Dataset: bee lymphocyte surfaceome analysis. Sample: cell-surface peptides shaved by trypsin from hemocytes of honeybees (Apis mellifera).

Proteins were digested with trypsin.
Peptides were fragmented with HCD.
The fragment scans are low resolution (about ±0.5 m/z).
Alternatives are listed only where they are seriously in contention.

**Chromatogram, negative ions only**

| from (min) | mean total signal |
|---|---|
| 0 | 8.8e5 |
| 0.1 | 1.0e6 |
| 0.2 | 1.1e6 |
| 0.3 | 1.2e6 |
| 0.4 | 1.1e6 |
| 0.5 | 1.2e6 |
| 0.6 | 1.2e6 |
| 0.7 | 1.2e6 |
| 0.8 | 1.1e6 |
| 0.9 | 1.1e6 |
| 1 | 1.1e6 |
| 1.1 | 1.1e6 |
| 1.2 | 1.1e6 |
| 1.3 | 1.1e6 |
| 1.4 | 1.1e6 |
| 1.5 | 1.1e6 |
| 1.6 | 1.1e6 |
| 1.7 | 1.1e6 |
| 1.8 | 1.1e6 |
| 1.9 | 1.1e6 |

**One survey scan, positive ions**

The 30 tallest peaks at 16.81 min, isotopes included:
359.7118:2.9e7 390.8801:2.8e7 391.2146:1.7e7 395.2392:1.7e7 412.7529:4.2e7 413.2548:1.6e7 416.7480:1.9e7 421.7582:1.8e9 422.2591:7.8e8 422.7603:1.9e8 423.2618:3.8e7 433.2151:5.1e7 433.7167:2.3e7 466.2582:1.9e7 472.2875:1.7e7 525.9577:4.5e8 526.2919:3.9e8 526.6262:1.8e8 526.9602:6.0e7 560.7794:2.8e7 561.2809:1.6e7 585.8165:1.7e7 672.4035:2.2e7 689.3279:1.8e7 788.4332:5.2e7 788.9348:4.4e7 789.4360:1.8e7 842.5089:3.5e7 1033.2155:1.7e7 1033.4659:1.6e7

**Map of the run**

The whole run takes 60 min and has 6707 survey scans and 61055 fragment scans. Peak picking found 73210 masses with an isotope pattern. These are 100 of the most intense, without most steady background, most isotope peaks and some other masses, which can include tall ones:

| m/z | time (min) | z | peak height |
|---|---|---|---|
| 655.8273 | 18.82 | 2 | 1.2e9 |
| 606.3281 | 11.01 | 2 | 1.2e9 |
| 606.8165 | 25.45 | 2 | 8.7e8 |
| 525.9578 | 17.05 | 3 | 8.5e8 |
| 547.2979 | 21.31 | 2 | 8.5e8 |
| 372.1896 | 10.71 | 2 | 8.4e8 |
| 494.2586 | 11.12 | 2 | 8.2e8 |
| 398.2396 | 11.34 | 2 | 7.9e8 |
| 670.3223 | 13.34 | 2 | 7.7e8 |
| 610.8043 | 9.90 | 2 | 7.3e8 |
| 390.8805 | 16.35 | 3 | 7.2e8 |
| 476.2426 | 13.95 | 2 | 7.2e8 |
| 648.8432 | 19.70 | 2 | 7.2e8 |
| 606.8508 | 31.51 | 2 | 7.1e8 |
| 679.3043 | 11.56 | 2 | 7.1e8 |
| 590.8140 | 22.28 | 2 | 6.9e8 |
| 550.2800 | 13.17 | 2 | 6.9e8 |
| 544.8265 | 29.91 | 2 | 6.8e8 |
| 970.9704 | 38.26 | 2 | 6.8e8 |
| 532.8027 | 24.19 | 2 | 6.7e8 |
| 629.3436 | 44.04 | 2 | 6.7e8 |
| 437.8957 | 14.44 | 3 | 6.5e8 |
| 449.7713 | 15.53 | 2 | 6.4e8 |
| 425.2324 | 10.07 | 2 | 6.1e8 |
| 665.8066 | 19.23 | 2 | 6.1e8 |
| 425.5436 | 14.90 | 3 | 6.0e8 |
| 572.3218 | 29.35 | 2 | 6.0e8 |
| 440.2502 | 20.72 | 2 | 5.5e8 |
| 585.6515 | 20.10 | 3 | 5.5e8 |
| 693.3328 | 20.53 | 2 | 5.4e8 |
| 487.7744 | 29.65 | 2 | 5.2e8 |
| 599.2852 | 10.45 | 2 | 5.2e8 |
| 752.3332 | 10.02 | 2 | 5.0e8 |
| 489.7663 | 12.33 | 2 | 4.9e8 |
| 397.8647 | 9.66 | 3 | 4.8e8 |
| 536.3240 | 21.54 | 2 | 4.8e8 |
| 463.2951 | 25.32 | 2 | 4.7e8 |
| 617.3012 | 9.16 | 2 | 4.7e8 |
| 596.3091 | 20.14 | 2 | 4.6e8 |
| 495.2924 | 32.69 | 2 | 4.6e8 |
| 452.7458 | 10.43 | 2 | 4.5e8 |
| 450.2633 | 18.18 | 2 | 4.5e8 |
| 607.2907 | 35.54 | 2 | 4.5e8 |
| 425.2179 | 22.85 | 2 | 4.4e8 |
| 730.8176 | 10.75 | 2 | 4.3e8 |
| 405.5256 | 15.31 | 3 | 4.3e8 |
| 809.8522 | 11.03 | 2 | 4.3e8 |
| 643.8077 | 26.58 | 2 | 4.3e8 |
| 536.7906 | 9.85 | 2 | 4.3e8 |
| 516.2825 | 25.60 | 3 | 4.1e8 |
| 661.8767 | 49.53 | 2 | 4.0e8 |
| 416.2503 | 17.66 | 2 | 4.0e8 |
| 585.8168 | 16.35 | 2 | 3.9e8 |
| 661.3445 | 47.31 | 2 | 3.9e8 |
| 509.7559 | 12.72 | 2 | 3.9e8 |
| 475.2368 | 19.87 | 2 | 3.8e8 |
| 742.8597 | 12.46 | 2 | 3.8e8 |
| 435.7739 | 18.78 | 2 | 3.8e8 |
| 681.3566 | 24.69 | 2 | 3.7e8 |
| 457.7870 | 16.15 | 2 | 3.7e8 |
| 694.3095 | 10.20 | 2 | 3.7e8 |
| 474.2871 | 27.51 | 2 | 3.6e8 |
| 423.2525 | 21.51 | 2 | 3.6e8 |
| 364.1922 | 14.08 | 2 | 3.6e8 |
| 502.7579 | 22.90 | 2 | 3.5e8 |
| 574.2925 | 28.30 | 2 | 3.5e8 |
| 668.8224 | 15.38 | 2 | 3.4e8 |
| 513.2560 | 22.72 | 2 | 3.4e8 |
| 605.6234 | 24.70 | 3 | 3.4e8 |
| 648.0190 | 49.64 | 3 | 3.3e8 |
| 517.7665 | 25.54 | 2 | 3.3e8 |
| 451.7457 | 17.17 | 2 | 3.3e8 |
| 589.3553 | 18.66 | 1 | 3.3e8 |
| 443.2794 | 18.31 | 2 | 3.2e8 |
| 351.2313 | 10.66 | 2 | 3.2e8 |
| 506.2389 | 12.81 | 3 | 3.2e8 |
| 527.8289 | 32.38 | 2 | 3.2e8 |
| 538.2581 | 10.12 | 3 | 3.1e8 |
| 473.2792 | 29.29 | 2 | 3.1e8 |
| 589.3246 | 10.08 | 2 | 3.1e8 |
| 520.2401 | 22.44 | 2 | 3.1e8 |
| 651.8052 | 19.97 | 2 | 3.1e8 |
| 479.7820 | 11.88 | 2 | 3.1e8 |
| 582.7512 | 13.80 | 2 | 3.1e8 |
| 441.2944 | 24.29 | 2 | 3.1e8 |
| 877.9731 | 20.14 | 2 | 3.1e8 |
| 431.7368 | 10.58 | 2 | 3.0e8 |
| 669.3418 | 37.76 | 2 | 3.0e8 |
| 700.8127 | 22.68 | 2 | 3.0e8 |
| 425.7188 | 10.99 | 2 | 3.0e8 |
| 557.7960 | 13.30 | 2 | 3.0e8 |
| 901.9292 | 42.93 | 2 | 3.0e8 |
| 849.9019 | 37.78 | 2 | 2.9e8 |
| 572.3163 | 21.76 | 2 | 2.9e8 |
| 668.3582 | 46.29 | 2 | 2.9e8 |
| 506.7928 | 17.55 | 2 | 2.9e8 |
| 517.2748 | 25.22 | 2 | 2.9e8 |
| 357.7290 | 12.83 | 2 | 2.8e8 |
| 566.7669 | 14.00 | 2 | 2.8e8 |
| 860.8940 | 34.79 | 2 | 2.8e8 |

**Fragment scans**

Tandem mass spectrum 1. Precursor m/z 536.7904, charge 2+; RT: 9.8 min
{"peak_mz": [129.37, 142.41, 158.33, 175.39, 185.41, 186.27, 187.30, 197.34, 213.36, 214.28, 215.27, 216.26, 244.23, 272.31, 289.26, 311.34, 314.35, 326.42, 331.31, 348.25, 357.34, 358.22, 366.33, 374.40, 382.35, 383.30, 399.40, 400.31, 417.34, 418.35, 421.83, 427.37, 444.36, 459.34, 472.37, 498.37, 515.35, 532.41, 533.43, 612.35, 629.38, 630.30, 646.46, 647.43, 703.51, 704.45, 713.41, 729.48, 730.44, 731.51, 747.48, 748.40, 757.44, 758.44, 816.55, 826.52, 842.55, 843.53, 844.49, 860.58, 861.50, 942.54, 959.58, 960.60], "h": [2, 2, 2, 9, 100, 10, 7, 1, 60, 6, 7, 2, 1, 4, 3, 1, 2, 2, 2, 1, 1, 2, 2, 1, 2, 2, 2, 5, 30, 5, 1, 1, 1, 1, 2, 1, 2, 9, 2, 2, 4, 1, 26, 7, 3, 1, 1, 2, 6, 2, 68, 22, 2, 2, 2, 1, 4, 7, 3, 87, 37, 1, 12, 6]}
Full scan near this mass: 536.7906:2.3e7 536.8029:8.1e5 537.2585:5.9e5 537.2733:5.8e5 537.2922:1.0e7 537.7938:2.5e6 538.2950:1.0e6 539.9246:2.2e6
Rank 1: IVITNDQNR - 99%
Peak assignments: 175.39: y1 | 185.41: a2 | 213.36: b2 | 272.31: y2-NH3 | 289.26: y2 | 326.42: b3 | 400.31: y3-NH3 | 417.34: y3 | 418.35: y3 M+1 | 515.35: y4-NH3 | 532.41: y4 | 533.43: y4 M+1 | 629.38: y5-NH3 | 630.30: y5-NH3 M+1 | 646.46: y5 | 647.43: y5 M+1 | 729.48: y6-H2O | 730.44: y6-NH3 | 731.51: y6-NH3 M+1 | 747.48: y6 | 748.40: y6 M+1 | 842.55: y7-H2O | 843.53: y7-NH3 | 844.49: y7-NH3 M+1 | 860.58: y7 | 861.50: y7 M+1 | 959.58: y8 | 960.60: y8 M+1

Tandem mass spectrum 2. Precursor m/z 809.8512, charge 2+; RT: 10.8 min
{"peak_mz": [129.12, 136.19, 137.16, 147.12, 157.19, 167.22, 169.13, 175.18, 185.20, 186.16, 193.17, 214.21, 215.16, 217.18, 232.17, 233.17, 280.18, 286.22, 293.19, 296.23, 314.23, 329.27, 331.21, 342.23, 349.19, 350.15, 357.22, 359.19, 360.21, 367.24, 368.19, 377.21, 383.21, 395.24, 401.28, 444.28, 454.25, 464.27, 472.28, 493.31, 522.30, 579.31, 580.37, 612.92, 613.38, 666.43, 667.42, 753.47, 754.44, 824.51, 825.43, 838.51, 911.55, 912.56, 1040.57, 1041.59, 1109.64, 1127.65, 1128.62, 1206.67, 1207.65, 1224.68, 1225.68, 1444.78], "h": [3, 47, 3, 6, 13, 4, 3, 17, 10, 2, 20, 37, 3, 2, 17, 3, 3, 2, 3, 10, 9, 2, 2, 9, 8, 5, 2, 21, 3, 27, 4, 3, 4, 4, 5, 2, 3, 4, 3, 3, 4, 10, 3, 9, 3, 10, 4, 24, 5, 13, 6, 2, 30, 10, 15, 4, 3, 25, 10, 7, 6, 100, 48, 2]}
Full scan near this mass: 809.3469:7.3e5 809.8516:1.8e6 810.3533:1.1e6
Rank 1: SSGYPSESASSGYPSR - 99%
Peak assignments: 136.19: imm Y | 147.12: a2 | 157.19: b2-H2O or y1-H2O | 175.18: b2 or y1 | 214.21: b3-H2O | 232.17: b3 | 342.23: y3-NH3 | 359.19: y3 | 360.21: y3 M+1 | 367.24: a4 | 377.21: b4-H2O | 395.24: b4 | 464.27: a5 | 522.30: y4 | 579.31: b6 or y5 | 612.92: y12(2+) | 666.43: y6 | 667.42: y6 M+1 | 753.47: y7 | 754.44: y7 M+1 | 824.51: y8 | 825.43: y8 M+1 | 911.55: y9 | 912.56: y9 M+1 | 1040.57: y10 | 1041.59: y10 M+1 | 1109.64: y11-H2O | 1127.65: y11 | 1128.62: y11 M+1 | 1206.67: y12-H2O | 1224.68: y12 | 1225.68: y12 M+1

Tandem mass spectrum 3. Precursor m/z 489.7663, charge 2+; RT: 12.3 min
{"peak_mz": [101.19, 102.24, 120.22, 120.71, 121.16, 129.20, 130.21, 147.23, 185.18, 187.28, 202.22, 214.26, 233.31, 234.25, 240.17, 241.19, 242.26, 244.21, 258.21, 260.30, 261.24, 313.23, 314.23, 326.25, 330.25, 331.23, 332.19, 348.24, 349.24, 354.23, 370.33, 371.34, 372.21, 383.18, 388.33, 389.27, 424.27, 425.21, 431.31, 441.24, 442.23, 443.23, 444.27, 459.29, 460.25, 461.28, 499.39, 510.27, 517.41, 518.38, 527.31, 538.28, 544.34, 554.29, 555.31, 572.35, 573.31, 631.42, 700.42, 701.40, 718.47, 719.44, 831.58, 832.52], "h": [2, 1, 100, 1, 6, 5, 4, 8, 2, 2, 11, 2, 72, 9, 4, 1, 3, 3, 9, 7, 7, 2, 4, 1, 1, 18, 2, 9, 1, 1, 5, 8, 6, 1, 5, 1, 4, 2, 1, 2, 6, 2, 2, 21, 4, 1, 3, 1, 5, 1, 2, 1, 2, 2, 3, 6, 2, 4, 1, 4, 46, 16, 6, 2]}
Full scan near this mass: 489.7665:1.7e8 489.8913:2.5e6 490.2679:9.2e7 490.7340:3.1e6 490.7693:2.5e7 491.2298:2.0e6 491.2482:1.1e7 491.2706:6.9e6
Rank 1: FISNEQIK - 99%
Peak assignments: 129.20: y1-H2O | 147.23: y1 | 233.31: a2 | 242.26: y2-H2O | 260.30: y2 | 261.24: b2 | 331.23: b3-NH3 | 348.24: b3 | 370.33: y3-H2O | 371.34: y3-NH3 | 388.33: y3 | 389.27: y3 M+1 | 444.27: b4-H2O | 499.39: y4-H2O | 517.41: y4 | 518.38: y4 M+1 | 631.42: y5 | 718.47: y6 | 719.44: b6 | 831.58: y7 | 832.52: b7

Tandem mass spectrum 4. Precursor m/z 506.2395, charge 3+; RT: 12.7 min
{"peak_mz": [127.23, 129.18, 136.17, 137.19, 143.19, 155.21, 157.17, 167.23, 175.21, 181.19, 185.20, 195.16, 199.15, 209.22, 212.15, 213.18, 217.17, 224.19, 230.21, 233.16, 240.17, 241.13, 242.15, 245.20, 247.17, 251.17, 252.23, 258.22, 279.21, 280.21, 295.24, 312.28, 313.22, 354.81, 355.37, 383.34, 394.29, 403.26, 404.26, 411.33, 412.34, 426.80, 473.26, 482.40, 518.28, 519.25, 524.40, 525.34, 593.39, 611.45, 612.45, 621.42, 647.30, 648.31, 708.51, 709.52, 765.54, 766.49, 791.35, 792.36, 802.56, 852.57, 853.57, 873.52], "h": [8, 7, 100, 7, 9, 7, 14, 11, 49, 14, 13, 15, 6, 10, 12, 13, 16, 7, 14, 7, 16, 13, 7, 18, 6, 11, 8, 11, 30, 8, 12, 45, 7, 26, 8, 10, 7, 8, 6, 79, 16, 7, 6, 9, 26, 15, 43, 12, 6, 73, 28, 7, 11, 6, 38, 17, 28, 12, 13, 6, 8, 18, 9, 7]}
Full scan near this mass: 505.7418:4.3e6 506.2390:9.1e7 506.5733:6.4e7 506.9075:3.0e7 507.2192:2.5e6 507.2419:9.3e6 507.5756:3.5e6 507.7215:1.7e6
Rank 1: QEYDESGPSIVHR - 99%
Peak assignments: 136.17: imm Y | 175.21: y1 | 230.21: a2 | 240.17: b2-H2O | 258.22: b2 | 295.24: y2-NH3 | 312.28: y2 | 354.81: y6(2+) | 383.34: y7(2+) | 394.29: y3-NH3 | 403.26: b3-H2O | 411.33: y3 | 412.34: y3 M+1 | 426.80: y8(2+) | 518.28: b4-H2O | 524.40: y4 | 525.34: y4 M+1 | 593.39: y5-H2O | 611.45: y5 | 612.45: y5 M+1 | 621.42: y11-H2O(2+) | 647.30: b5-H2O | 708.51: y6 | 709.52: y6 M+1 | 765.54: y7 | 766.49: y7 M+1 | 791.35: b7-H2O | 852.57: y8 | 853.57: y8 M+1

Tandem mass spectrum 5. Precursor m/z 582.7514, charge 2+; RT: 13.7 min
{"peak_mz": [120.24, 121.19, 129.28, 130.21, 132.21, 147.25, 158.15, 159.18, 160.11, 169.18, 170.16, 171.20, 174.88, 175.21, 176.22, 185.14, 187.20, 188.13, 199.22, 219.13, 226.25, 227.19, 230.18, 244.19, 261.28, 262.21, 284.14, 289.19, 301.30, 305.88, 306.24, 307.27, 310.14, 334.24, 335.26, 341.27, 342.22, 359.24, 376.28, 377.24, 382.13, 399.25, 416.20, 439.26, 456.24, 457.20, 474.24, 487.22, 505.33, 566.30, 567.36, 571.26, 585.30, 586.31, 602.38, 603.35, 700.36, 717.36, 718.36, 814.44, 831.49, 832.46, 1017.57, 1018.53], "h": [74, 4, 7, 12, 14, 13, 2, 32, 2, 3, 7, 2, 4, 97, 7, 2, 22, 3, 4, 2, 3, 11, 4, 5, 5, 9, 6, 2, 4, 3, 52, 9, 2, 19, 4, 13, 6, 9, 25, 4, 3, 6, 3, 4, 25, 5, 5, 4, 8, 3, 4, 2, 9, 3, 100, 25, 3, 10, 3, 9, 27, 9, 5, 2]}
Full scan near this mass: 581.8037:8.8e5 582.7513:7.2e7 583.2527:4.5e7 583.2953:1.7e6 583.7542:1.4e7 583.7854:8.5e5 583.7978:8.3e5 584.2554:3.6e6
Rank 1: FWNDPENDK - 99%
Peak assignments: 129.28: y1-H2O | 130.21: y1-NH3 | 147.25: y1 | 159.18: imm W | 262.21: y2 | 306.24: a2 | 334.24: b2 | 359.24: y3-NH3 or y6(2+) | 376.28: y3 | 377.24: y3 M+1 | 487.22: y4-H2O | 505.33: y4 | 585.30: y5-NH3 | 586.31: y5-NH3 M+1 | 602.38: y5 | 603.35: y5 M+1 | 700.36: y6-NH3 | 717.36: y6 | 718.36: y6 M+1 | 814.44: y7-NH3 | 831.49: y7 | 832.46: y7 M+1 | 1017.57: y8

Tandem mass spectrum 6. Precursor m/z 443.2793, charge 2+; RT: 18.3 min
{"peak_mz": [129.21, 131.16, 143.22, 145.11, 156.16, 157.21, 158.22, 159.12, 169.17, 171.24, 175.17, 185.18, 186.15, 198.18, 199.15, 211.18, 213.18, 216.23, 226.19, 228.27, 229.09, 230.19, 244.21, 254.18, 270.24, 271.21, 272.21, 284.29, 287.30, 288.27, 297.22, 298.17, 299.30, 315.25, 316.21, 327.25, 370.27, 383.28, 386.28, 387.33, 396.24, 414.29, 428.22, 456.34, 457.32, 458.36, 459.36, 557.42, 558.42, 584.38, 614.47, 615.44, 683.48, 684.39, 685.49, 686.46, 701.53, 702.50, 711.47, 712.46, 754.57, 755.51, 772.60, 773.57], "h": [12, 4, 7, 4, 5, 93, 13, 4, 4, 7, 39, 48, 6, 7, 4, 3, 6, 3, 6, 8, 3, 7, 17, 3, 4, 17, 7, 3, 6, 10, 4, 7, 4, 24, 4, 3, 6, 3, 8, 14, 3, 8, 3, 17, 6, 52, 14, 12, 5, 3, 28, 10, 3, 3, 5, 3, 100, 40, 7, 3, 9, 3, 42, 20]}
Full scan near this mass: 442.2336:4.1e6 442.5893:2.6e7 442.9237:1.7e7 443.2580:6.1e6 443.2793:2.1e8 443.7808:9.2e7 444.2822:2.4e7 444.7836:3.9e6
Rank 1: LASGVAVLR - 99%
Peak assignments: 157.21: a2 | 175.17: y1 | 185.18: b2 | 244.21: a3 | 254.18: b3-H2O | 270.24: y2-H2O | 271.21: y2-NH3 | 288.27: y2 | 370.27: y3-NH3 | 387.33: y3 | 428.22: b5 | 458.36: y4 | 459.36: y4 M+1 | 557.42: y5 | 558.42: y5 M+1 | 614.47: y6 | 615.44: y6 M+1 | 701.53: y7 | 702.50: y7 M+1 | 711.47: b8 | 712.46: b8 M+1 | 754.57: y8-H2O | 772.60: y8 | 773.57: y8 M+1

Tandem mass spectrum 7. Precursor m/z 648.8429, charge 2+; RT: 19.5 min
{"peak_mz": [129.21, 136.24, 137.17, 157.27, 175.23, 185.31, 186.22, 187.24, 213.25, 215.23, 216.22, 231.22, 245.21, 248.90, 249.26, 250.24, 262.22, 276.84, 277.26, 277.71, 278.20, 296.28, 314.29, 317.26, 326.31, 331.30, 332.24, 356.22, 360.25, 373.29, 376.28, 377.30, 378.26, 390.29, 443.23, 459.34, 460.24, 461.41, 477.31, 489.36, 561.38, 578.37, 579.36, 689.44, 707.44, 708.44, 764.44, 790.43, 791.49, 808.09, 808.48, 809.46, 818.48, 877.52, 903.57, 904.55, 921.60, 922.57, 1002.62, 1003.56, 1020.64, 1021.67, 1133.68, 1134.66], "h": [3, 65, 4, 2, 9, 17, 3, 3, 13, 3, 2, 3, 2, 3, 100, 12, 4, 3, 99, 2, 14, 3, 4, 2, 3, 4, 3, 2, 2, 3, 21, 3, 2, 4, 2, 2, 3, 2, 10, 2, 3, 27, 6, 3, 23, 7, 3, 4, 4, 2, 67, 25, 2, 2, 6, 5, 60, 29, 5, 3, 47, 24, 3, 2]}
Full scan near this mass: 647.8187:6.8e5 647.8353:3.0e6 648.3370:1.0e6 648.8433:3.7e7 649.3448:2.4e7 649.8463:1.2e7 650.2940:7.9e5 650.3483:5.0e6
Rank 1: YLVLTETSQSR - 99%
Peak assignments: 157.27: y1-H2O | 175.23: y1 | 245.21: y2-NH3 | 249.26: a2 | 262.22: y2 | 277.26: b2 | 373.29: y3-NH3 | 376.28: b3 | 377.30: b3 M+1 | 390.29: y3 | 459.34: y4-H2O | 460.24: y4-NH3 | 477.31: y4 | 489.36: b4 | 561.38: y5-NH3 | 578.37: y5 | 579.36: y5 M+1 | 689.44: y6-H2O | 707.44: y6 | 708.44: y6 M+1 | 790.43: y7-H2O | 808.48: y7 | 809.46: y7 M+1 | 903.57: y8-H2O | 921.60: y8 | 922.57: y8 M+1 | 1002.62: y9-H2O | 1020.64: y9 | 1021.67: y9 M+1 | 1133.68: y10 | 1134.66: y10 M+1

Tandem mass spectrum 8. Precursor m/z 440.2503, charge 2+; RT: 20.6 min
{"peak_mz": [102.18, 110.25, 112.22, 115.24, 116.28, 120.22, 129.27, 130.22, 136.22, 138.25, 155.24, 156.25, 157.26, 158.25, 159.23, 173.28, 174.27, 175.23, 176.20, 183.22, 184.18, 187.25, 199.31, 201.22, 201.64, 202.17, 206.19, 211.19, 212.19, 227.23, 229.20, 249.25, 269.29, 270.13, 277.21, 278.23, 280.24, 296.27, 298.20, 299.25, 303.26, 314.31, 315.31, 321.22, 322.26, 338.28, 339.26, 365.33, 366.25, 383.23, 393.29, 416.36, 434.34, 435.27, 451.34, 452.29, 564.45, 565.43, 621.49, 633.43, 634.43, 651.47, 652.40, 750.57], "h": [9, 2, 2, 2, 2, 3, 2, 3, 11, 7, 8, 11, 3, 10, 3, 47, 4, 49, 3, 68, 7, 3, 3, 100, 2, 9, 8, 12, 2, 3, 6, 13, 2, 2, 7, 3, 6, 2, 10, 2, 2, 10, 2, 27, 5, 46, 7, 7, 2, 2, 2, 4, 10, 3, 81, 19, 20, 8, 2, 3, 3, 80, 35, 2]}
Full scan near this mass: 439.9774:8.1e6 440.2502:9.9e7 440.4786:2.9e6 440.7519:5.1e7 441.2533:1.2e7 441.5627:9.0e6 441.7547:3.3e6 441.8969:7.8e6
Rank 1: EVSLLYR - 99%
Peak assignments: 102.18: a1 | 136.22: imm Y | 158.25: y1-NH3 | 175.23: y1 | 201.22: a2 | 211.19: b2-H2O | 229.20: b2 | 298.20: b3-H2O | 321.22: y2-NH3 | 338.28: y2 | 434.34: y3-NH3 | 435.27: y3-NH3 M+1 | 451.34: y3 | 452.29: y3 M+1 | 564.45: y4 | 565.43: y4 M+1 | 633.43: y5-H2O | 634.43: y5-NH3 | 651.47: y5 | 652.40: y5 M+1 | 750.57: y6

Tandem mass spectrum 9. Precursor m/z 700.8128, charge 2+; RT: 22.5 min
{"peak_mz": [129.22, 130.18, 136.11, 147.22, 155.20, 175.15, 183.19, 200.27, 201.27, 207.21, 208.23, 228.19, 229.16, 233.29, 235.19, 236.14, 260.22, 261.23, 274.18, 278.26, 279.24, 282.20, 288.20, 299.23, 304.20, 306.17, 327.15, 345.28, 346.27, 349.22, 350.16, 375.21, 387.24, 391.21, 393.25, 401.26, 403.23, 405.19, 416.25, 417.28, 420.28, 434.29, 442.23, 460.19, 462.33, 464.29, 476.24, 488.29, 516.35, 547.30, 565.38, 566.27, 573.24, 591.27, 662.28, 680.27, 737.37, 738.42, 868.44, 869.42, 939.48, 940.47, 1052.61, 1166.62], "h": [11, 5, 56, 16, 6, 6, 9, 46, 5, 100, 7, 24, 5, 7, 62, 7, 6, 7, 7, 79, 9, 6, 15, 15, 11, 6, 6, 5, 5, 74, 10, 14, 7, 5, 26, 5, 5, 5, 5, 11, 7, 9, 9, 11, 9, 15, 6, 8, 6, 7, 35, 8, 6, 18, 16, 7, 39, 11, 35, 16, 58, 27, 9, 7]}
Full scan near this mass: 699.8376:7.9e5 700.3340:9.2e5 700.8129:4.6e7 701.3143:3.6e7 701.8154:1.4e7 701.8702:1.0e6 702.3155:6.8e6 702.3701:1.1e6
Rank 1: AYNIAMGDTADMK - 99%
Peak assignments: 129.22: y1-H2O | 136.11: imm Y | 147.22: y1 | 207.21: a2 | 235.19: b2 | 260.22: y2-H2O | 261.23: y2-NH3 | 278.26: y2 | 349.22: b3 | 350.16: b3 M+1 | 375.21: y3-H2O | 393.25: y3 | 434.29: a4 | 462.33: b4 | 464.29: y4 | 516.35: b5-NH3 | 547.30: y5-H2O | 565.38: y5 | 566.27: y5 M+1 | 662.28: y6-H2O | 680.27: y6 | 737.37: y7 | 738.42: y7 M+1 | 868.44: y8 | 869.42: y8 M+1 | 939.48: y9 | 940.47: y9 M+1 | 1052.61: y10 | 1166.62: y11

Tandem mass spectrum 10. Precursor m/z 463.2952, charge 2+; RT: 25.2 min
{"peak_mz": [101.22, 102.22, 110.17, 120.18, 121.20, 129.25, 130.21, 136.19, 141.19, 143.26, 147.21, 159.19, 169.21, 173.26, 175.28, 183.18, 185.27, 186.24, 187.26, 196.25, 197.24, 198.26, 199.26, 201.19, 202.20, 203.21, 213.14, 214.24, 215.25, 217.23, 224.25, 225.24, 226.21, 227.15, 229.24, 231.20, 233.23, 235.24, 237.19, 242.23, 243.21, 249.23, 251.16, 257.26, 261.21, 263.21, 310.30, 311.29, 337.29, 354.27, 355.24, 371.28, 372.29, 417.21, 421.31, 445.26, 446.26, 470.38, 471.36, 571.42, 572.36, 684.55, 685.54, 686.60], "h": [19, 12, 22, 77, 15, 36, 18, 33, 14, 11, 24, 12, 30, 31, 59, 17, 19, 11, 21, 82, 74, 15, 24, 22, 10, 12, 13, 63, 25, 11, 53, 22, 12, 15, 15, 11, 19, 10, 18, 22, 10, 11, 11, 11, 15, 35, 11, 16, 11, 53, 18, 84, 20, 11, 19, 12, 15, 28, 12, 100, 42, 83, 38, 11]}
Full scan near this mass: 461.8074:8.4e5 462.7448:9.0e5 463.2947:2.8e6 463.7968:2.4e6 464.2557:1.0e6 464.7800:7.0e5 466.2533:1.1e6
Rank 1: QLITVPVR - 99%
Peak assignments: 101.22: a1 | 175.28: y1 | 214.24: a2 | 224.25: b2-H2O | 242.23: b2 | 257.26: y2-NH3 | 337.29: b3-H2O | 371.28: y3 | 372.29: y3 M+1 | 470.38: y4 | 471.36: y4 M+1 | 571.42: y5 | 572.36: y5 M+1 | 684.55: y6 | 685.54: y6 M+1

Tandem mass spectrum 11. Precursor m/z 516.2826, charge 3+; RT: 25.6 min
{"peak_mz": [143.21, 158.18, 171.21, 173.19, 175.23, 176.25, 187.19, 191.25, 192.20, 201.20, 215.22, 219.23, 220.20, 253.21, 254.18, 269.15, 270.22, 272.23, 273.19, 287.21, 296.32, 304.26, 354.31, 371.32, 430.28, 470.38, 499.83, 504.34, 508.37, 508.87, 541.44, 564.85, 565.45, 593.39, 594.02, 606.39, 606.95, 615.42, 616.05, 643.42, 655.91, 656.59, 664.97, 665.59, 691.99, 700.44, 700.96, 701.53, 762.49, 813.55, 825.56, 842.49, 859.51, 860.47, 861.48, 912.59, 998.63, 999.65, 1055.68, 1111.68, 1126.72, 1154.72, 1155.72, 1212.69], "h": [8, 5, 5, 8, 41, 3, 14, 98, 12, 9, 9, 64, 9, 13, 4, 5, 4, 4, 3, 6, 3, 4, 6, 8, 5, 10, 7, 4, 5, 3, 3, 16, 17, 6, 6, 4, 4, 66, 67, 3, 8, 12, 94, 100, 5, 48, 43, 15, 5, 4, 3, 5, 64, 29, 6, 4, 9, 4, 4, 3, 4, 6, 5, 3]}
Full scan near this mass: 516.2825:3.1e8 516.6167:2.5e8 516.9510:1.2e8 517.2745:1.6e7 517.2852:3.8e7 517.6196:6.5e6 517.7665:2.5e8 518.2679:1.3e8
Rank 1: FAVTLRPGSNSIER - 99%
Peak assignments: 158.18: y1-NH3 | 175.23: y1 | 191.25: a2 | 201.20: b2-H2O | 219.23: b2 | 287.21: y2-NH3 | 304.26: y2 | 371.32: y10-H2O(3+) or y10-NH3(3+) | 430.28: y8(2+) | 504.34: y4 | 508.37: y9(2+) | 564.85: y10(2+) | 615.42: y11(2+) | 664.97: y12(2+) | 700.44: y13(2+) | 762.49: y7 | 825.56: b8-NH3 | 859.51: y8 | 860.47: y8 M+1 | 912.59: b9-NH3 | 998.63: y9-NH3 | 999.65: y9-NH3 M+1 | 1111.68: y10-NH3

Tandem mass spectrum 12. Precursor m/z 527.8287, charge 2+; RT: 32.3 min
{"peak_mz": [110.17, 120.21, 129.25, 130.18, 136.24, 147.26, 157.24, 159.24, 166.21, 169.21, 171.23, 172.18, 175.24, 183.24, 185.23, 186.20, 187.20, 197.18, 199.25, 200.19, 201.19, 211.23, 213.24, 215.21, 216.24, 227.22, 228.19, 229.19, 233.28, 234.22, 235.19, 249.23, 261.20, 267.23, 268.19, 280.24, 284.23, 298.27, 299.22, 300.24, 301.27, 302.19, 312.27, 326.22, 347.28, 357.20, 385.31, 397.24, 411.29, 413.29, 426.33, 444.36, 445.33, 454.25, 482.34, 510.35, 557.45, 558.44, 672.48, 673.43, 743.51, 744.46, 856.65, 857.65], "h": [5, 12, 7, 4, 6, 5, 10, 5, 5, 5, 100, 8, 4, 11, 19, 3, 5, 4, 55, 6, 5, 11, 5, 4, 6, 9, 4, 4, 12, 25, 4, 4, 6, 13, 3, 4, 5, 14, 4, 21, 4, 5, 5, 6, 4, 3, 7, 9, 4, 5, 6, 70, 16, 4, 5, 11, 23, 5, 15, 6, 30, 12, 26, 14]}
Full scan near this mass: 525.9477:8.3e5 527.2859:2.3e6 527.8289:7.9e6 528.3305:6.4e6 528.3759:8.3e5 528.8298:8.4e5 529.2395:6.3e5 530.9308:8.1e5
Rank 1: VVIADLPISK - 99%
Peak assignments: 129.25: y1-H2O | 147.26: y1 | 171.23: a2 | 199.25: b2 | 216.24: y2-H2O | 234.22: y2 | 284.23: a3 | 312.27: b3 | 347.28: y3 | 426.33: y4-H2O | 444.36: y4 | 445.33: y4 M+1 | 557.45: y5 | 558.44: y5 M+1 | 672.48: y6 | 673.43: y6 M+1 | 743.51: y7 | 744.46: y7 M+1 | 856.65: y8 | 857.65: y8 M+1

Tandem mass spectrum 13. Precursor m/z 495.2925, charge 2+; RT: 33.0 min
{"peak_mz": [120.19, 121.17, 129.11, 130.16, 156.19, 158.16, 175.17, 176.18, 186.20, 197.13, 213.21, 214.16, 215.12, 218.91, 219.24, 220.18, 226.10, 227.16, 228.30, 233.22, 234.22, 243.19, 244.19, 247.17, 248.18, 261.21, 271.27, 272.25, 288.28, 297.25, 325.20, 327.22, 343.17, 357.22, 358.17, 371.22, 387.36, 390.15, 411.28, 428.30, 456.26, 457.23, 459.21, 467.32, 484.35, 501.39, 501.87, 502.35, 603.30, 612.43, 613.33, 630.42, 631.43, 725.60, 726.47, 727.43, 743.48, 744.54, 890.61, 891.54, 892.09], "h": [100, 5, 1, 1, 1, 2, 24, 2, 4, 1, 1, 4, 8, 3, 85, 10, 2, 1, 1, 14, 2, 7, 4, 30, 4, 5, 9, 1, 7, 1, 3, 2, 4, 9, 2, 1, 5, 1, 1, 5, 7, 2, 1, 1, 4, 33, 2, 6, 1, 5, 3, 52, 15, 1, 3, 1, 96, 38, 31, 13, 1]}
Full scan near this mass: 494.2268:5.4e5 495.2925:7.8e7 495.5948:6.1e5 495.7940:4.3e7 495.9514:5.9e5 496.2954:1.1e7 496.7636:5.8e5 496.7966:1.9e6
Rank 1: VFLENVIR - 99%
Peak assignments: 120.19: imm F | 158.16: y1-NH3 | 175.17: y1 | 219.24: a2 | 247.17: b2 | 271.27: y2-NH3 | 288.28: y2 | 387.36: y3 | 484.35: y4-NH3 | 501.39: y4 | 612.43: y5-H2O | 630.42: y5 | 631.43: y5 M+1 | 726.47: y6-NH3 | 727.43: y6-NH3 M+1 | 743.48: y6 | 744.54: y6 M+1 | 890.61: y7 | 891.54: y7 M+1

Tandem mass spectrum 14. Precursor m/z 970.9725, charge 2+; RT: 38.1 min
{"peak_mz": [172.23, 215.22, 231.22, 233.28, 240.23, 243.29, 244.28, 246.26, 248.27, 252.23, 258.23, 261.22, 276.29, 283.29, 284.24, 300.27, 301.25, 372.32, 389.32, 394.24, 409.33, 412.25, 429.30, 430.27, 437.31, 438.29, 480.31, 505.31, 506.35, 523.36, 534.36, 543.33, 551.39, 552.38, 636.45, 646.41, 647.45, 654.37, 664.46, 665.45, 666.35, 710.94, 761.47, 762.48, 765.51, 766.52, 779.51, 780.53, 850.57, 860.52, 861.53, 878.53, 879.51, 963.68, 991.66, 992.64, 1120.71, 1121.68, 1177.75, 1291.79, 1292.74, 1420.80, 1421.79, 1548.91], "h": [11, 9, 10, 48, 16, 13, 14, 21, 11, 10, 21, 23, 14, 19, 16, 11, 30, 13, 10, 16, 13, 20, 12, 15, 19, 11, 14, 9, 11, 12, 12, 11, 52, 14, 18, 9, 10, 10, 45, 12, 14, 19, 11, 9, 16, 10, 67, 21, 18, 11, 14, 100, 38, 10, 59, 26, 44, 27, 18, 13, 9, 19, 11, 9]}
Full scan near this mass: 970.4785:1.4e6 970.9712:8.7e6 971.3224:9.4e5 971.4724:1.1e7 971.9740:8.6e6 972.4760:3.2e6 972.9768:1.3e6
Rank 1: LGEHNIDVLEGNEQFIN - 99%
Peak assignments: 246.26: y2 | 300.27: b3 | 409.33: a4 | 437.31: b4 | 523.36: a5 | 534.36: b5-NH3 | 551.39: b5 | 552.38: b5 M+1 | 636.45: a6 | 646.41: b6-H2O | 647.45: b6-NH3 | 664.46: b6 | 665.45: b6 M+1 | 710.94: b13(2+) | 761.47: b7-H2O | 779.51: b7 | 780.53: b7 M+1 | 850.57: a8 | 860.52: b8-H2O | 861.53: b8-NH3 | 878.53: b8 | 879.51: b8 M+1 | 963.68: a9 | 991.66: b9 | 992.64: b9 M+1 | 1120.71: b10 | 1121.68: b10 M+1 | 1177.75: b11 | 1291.79: b12 | 1292.74: b12 M+1 | 1420.80: b13 | 1421.79: b13 M+1 | 1548.91: b14

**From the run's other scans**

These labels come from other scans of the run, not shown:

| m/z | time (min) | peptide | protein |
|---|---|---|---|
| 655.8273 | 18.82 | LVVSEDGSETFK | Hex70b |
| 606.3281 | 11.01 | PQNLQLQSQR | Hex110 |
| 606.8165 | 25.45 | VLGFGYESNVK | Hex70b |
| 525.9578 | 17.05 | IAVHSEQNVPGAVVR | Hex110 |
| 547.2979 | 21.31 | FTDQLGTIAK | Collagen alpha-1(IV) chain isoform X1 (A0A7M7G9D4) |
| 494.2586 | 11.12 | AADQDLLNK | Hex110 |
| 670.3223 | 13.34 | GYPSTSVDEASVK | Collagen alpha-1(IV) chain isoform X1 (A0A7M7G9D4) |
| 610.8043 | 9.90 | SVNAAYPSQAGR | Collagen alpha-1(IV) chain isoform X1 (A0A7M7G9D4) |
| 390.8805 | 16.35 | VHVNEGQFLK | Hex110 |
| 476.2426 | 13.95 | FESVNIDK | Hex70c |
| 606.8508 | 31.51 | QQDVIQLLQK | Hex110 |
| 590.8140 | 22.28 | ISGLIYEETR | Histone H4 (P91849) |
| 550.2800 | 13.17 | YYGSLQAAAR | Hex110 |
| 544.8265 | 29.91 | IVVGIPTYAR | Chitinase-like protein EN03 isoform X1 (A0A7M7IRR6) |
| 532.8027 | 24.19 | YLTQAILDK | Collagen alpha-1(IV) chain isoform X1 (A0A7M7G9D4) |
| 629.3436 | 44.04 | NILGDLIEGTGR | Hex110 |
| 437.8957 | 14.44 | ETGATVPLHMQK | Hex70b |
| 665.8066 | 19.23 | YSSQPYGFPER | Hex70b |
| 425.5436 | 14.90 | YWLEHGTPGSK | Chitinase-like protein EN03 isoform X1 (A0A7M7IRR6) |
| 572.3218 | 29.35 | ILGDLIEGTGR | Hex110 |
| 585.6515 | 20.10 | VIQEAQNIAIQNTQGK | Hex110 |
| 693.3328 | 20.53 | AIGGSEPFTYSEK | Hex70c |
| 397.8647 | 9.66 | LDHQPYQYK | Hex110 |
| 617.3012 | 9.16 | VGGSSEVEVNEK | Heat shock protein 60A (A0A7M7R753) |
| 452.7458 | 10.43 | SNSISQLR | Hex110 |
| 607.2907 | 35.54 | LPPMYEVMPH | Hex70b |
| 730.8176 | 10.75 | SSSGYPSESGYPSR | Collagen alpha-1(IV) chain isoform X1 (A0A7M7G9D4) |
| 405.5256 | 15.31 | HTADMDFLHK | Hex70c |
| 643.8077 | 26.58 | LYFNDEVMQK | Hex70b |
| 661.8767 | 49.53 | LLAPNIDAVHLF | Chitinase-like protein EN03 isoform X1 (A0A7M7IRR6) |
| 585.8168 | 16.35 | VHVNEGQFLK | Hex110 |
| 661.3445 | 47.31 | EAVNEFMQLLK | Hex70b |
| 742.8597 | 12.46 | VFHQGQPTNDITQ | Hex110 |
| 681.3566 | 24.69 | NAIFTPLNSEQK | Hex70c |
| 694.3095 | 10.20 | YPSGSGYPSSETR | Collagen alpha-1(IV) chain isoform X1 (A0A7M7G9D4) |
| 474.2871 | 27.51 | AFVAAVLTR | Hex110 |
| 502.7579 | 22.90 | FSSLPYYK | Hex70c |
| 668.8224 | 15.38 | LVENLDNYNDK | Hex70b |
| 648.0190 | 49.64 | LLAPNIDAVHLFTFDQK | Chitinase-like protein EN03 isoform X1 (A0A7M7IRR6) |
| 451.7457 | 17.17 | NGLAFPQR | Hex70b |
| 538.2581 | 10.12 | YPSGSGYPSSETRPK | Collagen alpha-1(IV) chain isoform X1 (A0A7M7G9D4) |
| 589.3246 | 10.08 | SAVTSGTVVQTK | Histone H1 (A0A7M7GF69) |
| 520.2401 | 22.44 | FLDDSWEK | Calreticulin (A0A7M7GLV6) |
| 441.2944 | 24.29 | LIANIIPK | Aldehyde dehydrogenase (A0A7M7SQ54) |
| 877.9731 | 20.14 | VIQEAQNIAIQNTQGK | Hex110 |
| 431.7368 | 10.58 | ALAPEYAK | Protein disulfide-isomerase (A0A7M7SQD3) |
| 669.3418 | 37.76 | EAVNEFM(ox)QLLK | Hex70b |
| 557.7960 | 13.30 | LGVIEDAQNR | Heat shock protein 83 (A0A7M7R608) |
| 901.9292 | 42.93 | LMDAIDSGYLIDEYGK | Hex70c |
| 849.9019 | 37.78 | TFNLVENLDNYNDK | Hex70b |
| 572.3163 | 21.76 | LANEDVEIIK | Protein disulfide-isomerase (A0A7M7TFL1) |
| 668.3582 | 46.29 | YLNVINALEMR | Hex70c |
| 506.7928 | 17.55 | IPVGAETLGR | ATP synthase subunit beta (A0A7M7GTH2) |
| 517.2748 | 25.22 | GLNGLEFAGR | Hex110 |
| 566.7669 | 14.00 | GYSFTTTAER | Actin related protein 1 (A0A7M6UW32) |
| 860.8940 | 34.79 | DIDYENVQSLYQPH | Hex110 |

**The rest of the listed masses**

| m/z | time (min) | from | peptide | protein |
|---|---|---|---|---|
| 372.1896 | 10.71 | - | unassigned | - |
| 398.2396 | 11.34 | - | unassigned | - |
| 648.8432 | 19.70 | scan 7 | YLVLTETSQSR | Chitinase-like protein EN03 isoform X1 (A0A7M7IRR6) |
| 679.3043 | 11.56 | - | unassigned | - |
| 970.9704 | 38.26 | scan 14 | LGEHNIDVLEGNEQFIN | Trypsin (P00761) of Sus scrofa, a contaminant |
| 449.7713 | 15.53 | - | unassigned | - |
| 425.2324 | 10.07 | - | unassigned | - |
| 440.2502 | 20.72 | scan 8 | EVSLLYR | Hex110 |
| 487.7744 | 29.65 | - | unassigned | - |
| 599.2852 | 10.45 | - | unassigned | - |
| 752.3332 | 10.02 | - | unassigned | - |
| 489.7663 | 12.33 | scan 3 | FISNEQIK | bap-1 |
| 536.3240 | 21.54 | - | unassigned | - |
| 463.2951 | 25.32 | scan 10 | QLITVPVR | Secapin-3 (H9KB88) |
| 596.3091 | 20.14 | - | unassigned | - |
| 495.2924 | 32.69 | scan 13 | VFLENVIR | Histone H4 (P91849) |
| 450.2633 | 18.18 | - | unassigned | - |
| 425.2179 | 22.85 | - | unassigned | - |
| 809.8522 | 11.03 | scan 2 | SSGYPSESASSGYPSR | Collagen alpha-1(IV) chain isoform X1 (A0A7M7G9D4) |
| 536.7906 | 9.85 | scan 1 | IVITNDQNR | Hsc70-3 |
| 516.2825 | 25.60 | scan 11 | FAVTLRPGSNSIER | Hex70c |
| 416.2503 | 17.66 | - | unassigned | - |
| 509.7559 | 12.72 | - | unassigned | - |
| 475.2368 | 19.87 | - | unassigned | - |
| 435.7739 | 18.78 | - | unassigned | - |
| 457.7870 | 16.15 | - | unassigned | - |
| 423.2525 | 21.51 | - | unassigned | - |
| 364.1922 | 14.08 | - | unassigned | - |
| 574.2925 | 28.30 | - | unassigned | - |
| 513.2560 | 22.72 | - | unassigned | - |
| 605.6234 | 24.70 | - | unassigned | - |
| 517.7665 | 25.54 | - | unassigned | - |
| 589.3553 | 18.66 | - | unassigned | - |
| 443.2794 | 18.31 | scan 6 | LASGVAVLR | Heat shock protein 60A (A0A7M7R753) |
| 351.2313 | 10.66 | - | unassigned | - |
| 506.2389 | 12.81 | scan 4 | QEYDESGPSIVHR | Actin related protein 1 (A0A7M6UW32) |
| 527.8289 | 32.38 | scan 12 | VVIADLPISK | 3-hydroxyacyl-CoA dehydrogenase type-2 (A0A7M7G1R7) |
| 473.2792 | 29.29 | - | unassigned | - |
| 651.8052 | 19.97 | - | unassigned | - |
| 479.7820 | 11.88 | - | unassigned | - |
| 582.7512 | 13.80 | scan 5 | FWNDPENDK | Calreticulin (A0A7M7GLV6) |
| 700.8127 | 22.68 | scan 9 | AYNIAMGDTADMK | Hex70b |
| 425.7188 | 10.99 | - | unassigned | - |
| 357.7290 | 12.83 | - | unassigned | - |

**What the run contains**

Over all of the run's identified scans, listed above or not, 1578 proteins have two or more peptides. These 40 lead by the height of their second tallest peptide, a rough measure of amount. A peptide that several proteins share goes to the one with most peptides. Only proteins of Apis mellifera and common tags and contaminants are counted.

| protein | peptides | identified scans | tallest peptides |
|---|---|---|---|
| Hexamerin 70b (Hex70b, Q6J4Q1) | 200 | 564 | 1.2e9 8.7e8 6.5e8 |
| Hexamerin 110 (Hex110, A0A7M6UMR7) | 186 | 436 | 1.2e9 8.5e8 8.2e8 |
| Collagen alpha-1(IV) chain isoform X1 (LOC725926, A0A7M7G9D4) | 32 | 78 | 8.5e8 7.7e8 7.3e8 |
| Chitinase-like protein EN03 isoform X1 (LOC413324, A0A7M7IRR6) | 71 | 164 | 7.2e8 6.8e8 6.0e8 |
| Trypsin (P00761, Sus scrofa), a common contaminant | 18 | 51 | 1.8e9 6.8e8 2.0e8 |
| Hexamerin 70c (Hex70c, A0A8U1C2Y4) | 118 | 356 | 7.2e8 5.4e8 4.8e8 |
| Histone H4 (P91849) | 13 | 32 | 6.9e8 4.6e8 2.2e8 |
| Heat shock protein 60A (409384, A0A7M7R753) | 85 | 205 | 4.7e8 3.2e8 3.0e8 |
| Endoplasmic reticulum chaperone BIP (Hsc70-3, A0A7M6URI6) | 64 | 136 | 4.3e8 3.2e8 2.8e8 |
| Actin related protein 1 (406122, A0A7M6UW32) | 46 | 105 | 3.9e8 3.2e8 3.1e8 |
| Calreticulin (409165, A0A7M7GLV6) | 40 | 84 | 3.1e8 3.1e8 2.8e8 |
| Protein disulfide-isomerase (LOC409911, A0A7M7TFL1) | 63 | 130 | 4.0e8 2.9e8 2.5e8 |
| ATP synthase subunit beta (551766, A0A7M7GTH2) | 51 | 130 | 3.0e8 2.9e8 2.7e8 |
| Heat shock protein 83 (412150, A0A7M7R608) | 86 | 178 | 3.0e8 2.8e8 2.7e8 |
| Histone H2B (724633, A0A088A0N5) | 11 | 39 | 5.0e8 2.7e8 1.4e8 |
| Bee antiviral protein-1 (bap-1, A0A222LPT2) | 182 | 335 | 4.9e8 2.4e8 2.3e8 |
| ATP synthase subunit alpha (409114, A0A7M7R5I4) | 32 | 67 | 2.7e8 2.4e8 2.2e8 |
| Hexamerin 70a (Hex70a, A0A8U0WQF3) | 91 | 181 | 2.7e8 2.3e8 2.2e8 |
| Protein disulfide-isomerase (LOC551435, A0A7M7SQD3) | 77 | 180 | 3.0e8 2.3e8 2.2e8 |
| 10 kDa heat shock protein, mitochondrial (552531, A0A7M7RB30) | 12 | 21 | 3.3e8 2.2e8 1.6e8 |
| Apolipophorins (LOC408961, A0A7M7SQ18) | 215 | 381 | 2.2e8 2.0e8 1.9e8 |
| ADP/ATP translocase (Ant, Q6VQ13) | 19 | 35 | 2.7e8 2.0e8 1.3e8 |
| Keratin, type II cytoskeletal 1 (KRT1, P04264, Homo sapiens), a common contaminant | 44 | 81 | 1.9e8 1.8e8 1.6e8 |
| Elongation factor 1-alpha (544670, A0A7M7H3B9) | 34 | 57 | 3.2e8 1.8e8 9.8e7 |
| Keratin, type I cytoskeletal 10 (KRT10, P13645, Homo sapiens), a common contaminant | 38 | 78 | 2.0e8 1.7e8 1.3e8 |
| Histone H2A (LOC552322, A0A7M7RBN6) | 31 | 68 | 5.5e8 1.7e8 1.1e8 |
| Odorant binding protein 14 precursor (Obp14, A0A8U0WQC3) | 8 | 24 | 1.9e8 1.7e8 1.5e8 |
| Hemocytin isoform X1 (LOC411597, A0A7M7GRN2) | 98 | 168 | 1.9e8 1.6e8 1.5e8 |
| Ras-related protein Rab-1A (102654987, A0A7M7GSN5) | 22 | 43 | 1.7e8 1.6e8 6.9e7 |
| Prohibitin-2 (551944, A0A7M7RB08) | 29 | 50 | 1.8e8 1.5e8 1.1e8 |
| Voltage-dependent anion-selective channel (551325, A0A7M7TFT7) | 14 | 28 | 1.6e8 1.5e8 1.2e8 |
| Tubulin alpha chain (408388, A0A7M7GZE6) | 39 | 65 | 1.5e8 1.4e8 1.0e8 |
| Malate dehydrogenase (408950, A0A7M7R6T1) | 28 | 51 | 1.8e8 1.3e8 1.2e8 |
| Protein transport protein Sec61 subunit alpha (LOC725571, A0A7M7GU49) | 12 | 17 | 1.5e8 1.3e8 3.7e7 |
| Heat shock 70 kDa protein cognate 4 (Hsc70-4, A0A7M6UCT9) | 44 | 81 | 1.6e8 1.2e8 1.1e8 |
| Heat shock protein cognate 5 (408605, A0A7M6ULL9) | 37 | 74 | 1.2e8 1.2e8 1.1e8 |
| Prohibitin (408412, A0A7M7GMA7) | 24 | 41 | 1.6e8 1.2e8 1.1e8 |
| Larval-specific very high density lipoprotein precursor (726182, A0A7M6UWP8) | 94 | 182 | 1.7e8 1.1e8 9.7e7 |
| Heat shock protein 83 (408928, A0A8U0WQG7) | 45 | 79 | 1.2e8 1.1e8 8.5e7 |
| protein disulfide-isomerase (412526, A0A7M7R900) | 24 | 49 | 1.3e8 1.1e8 1.1e8 |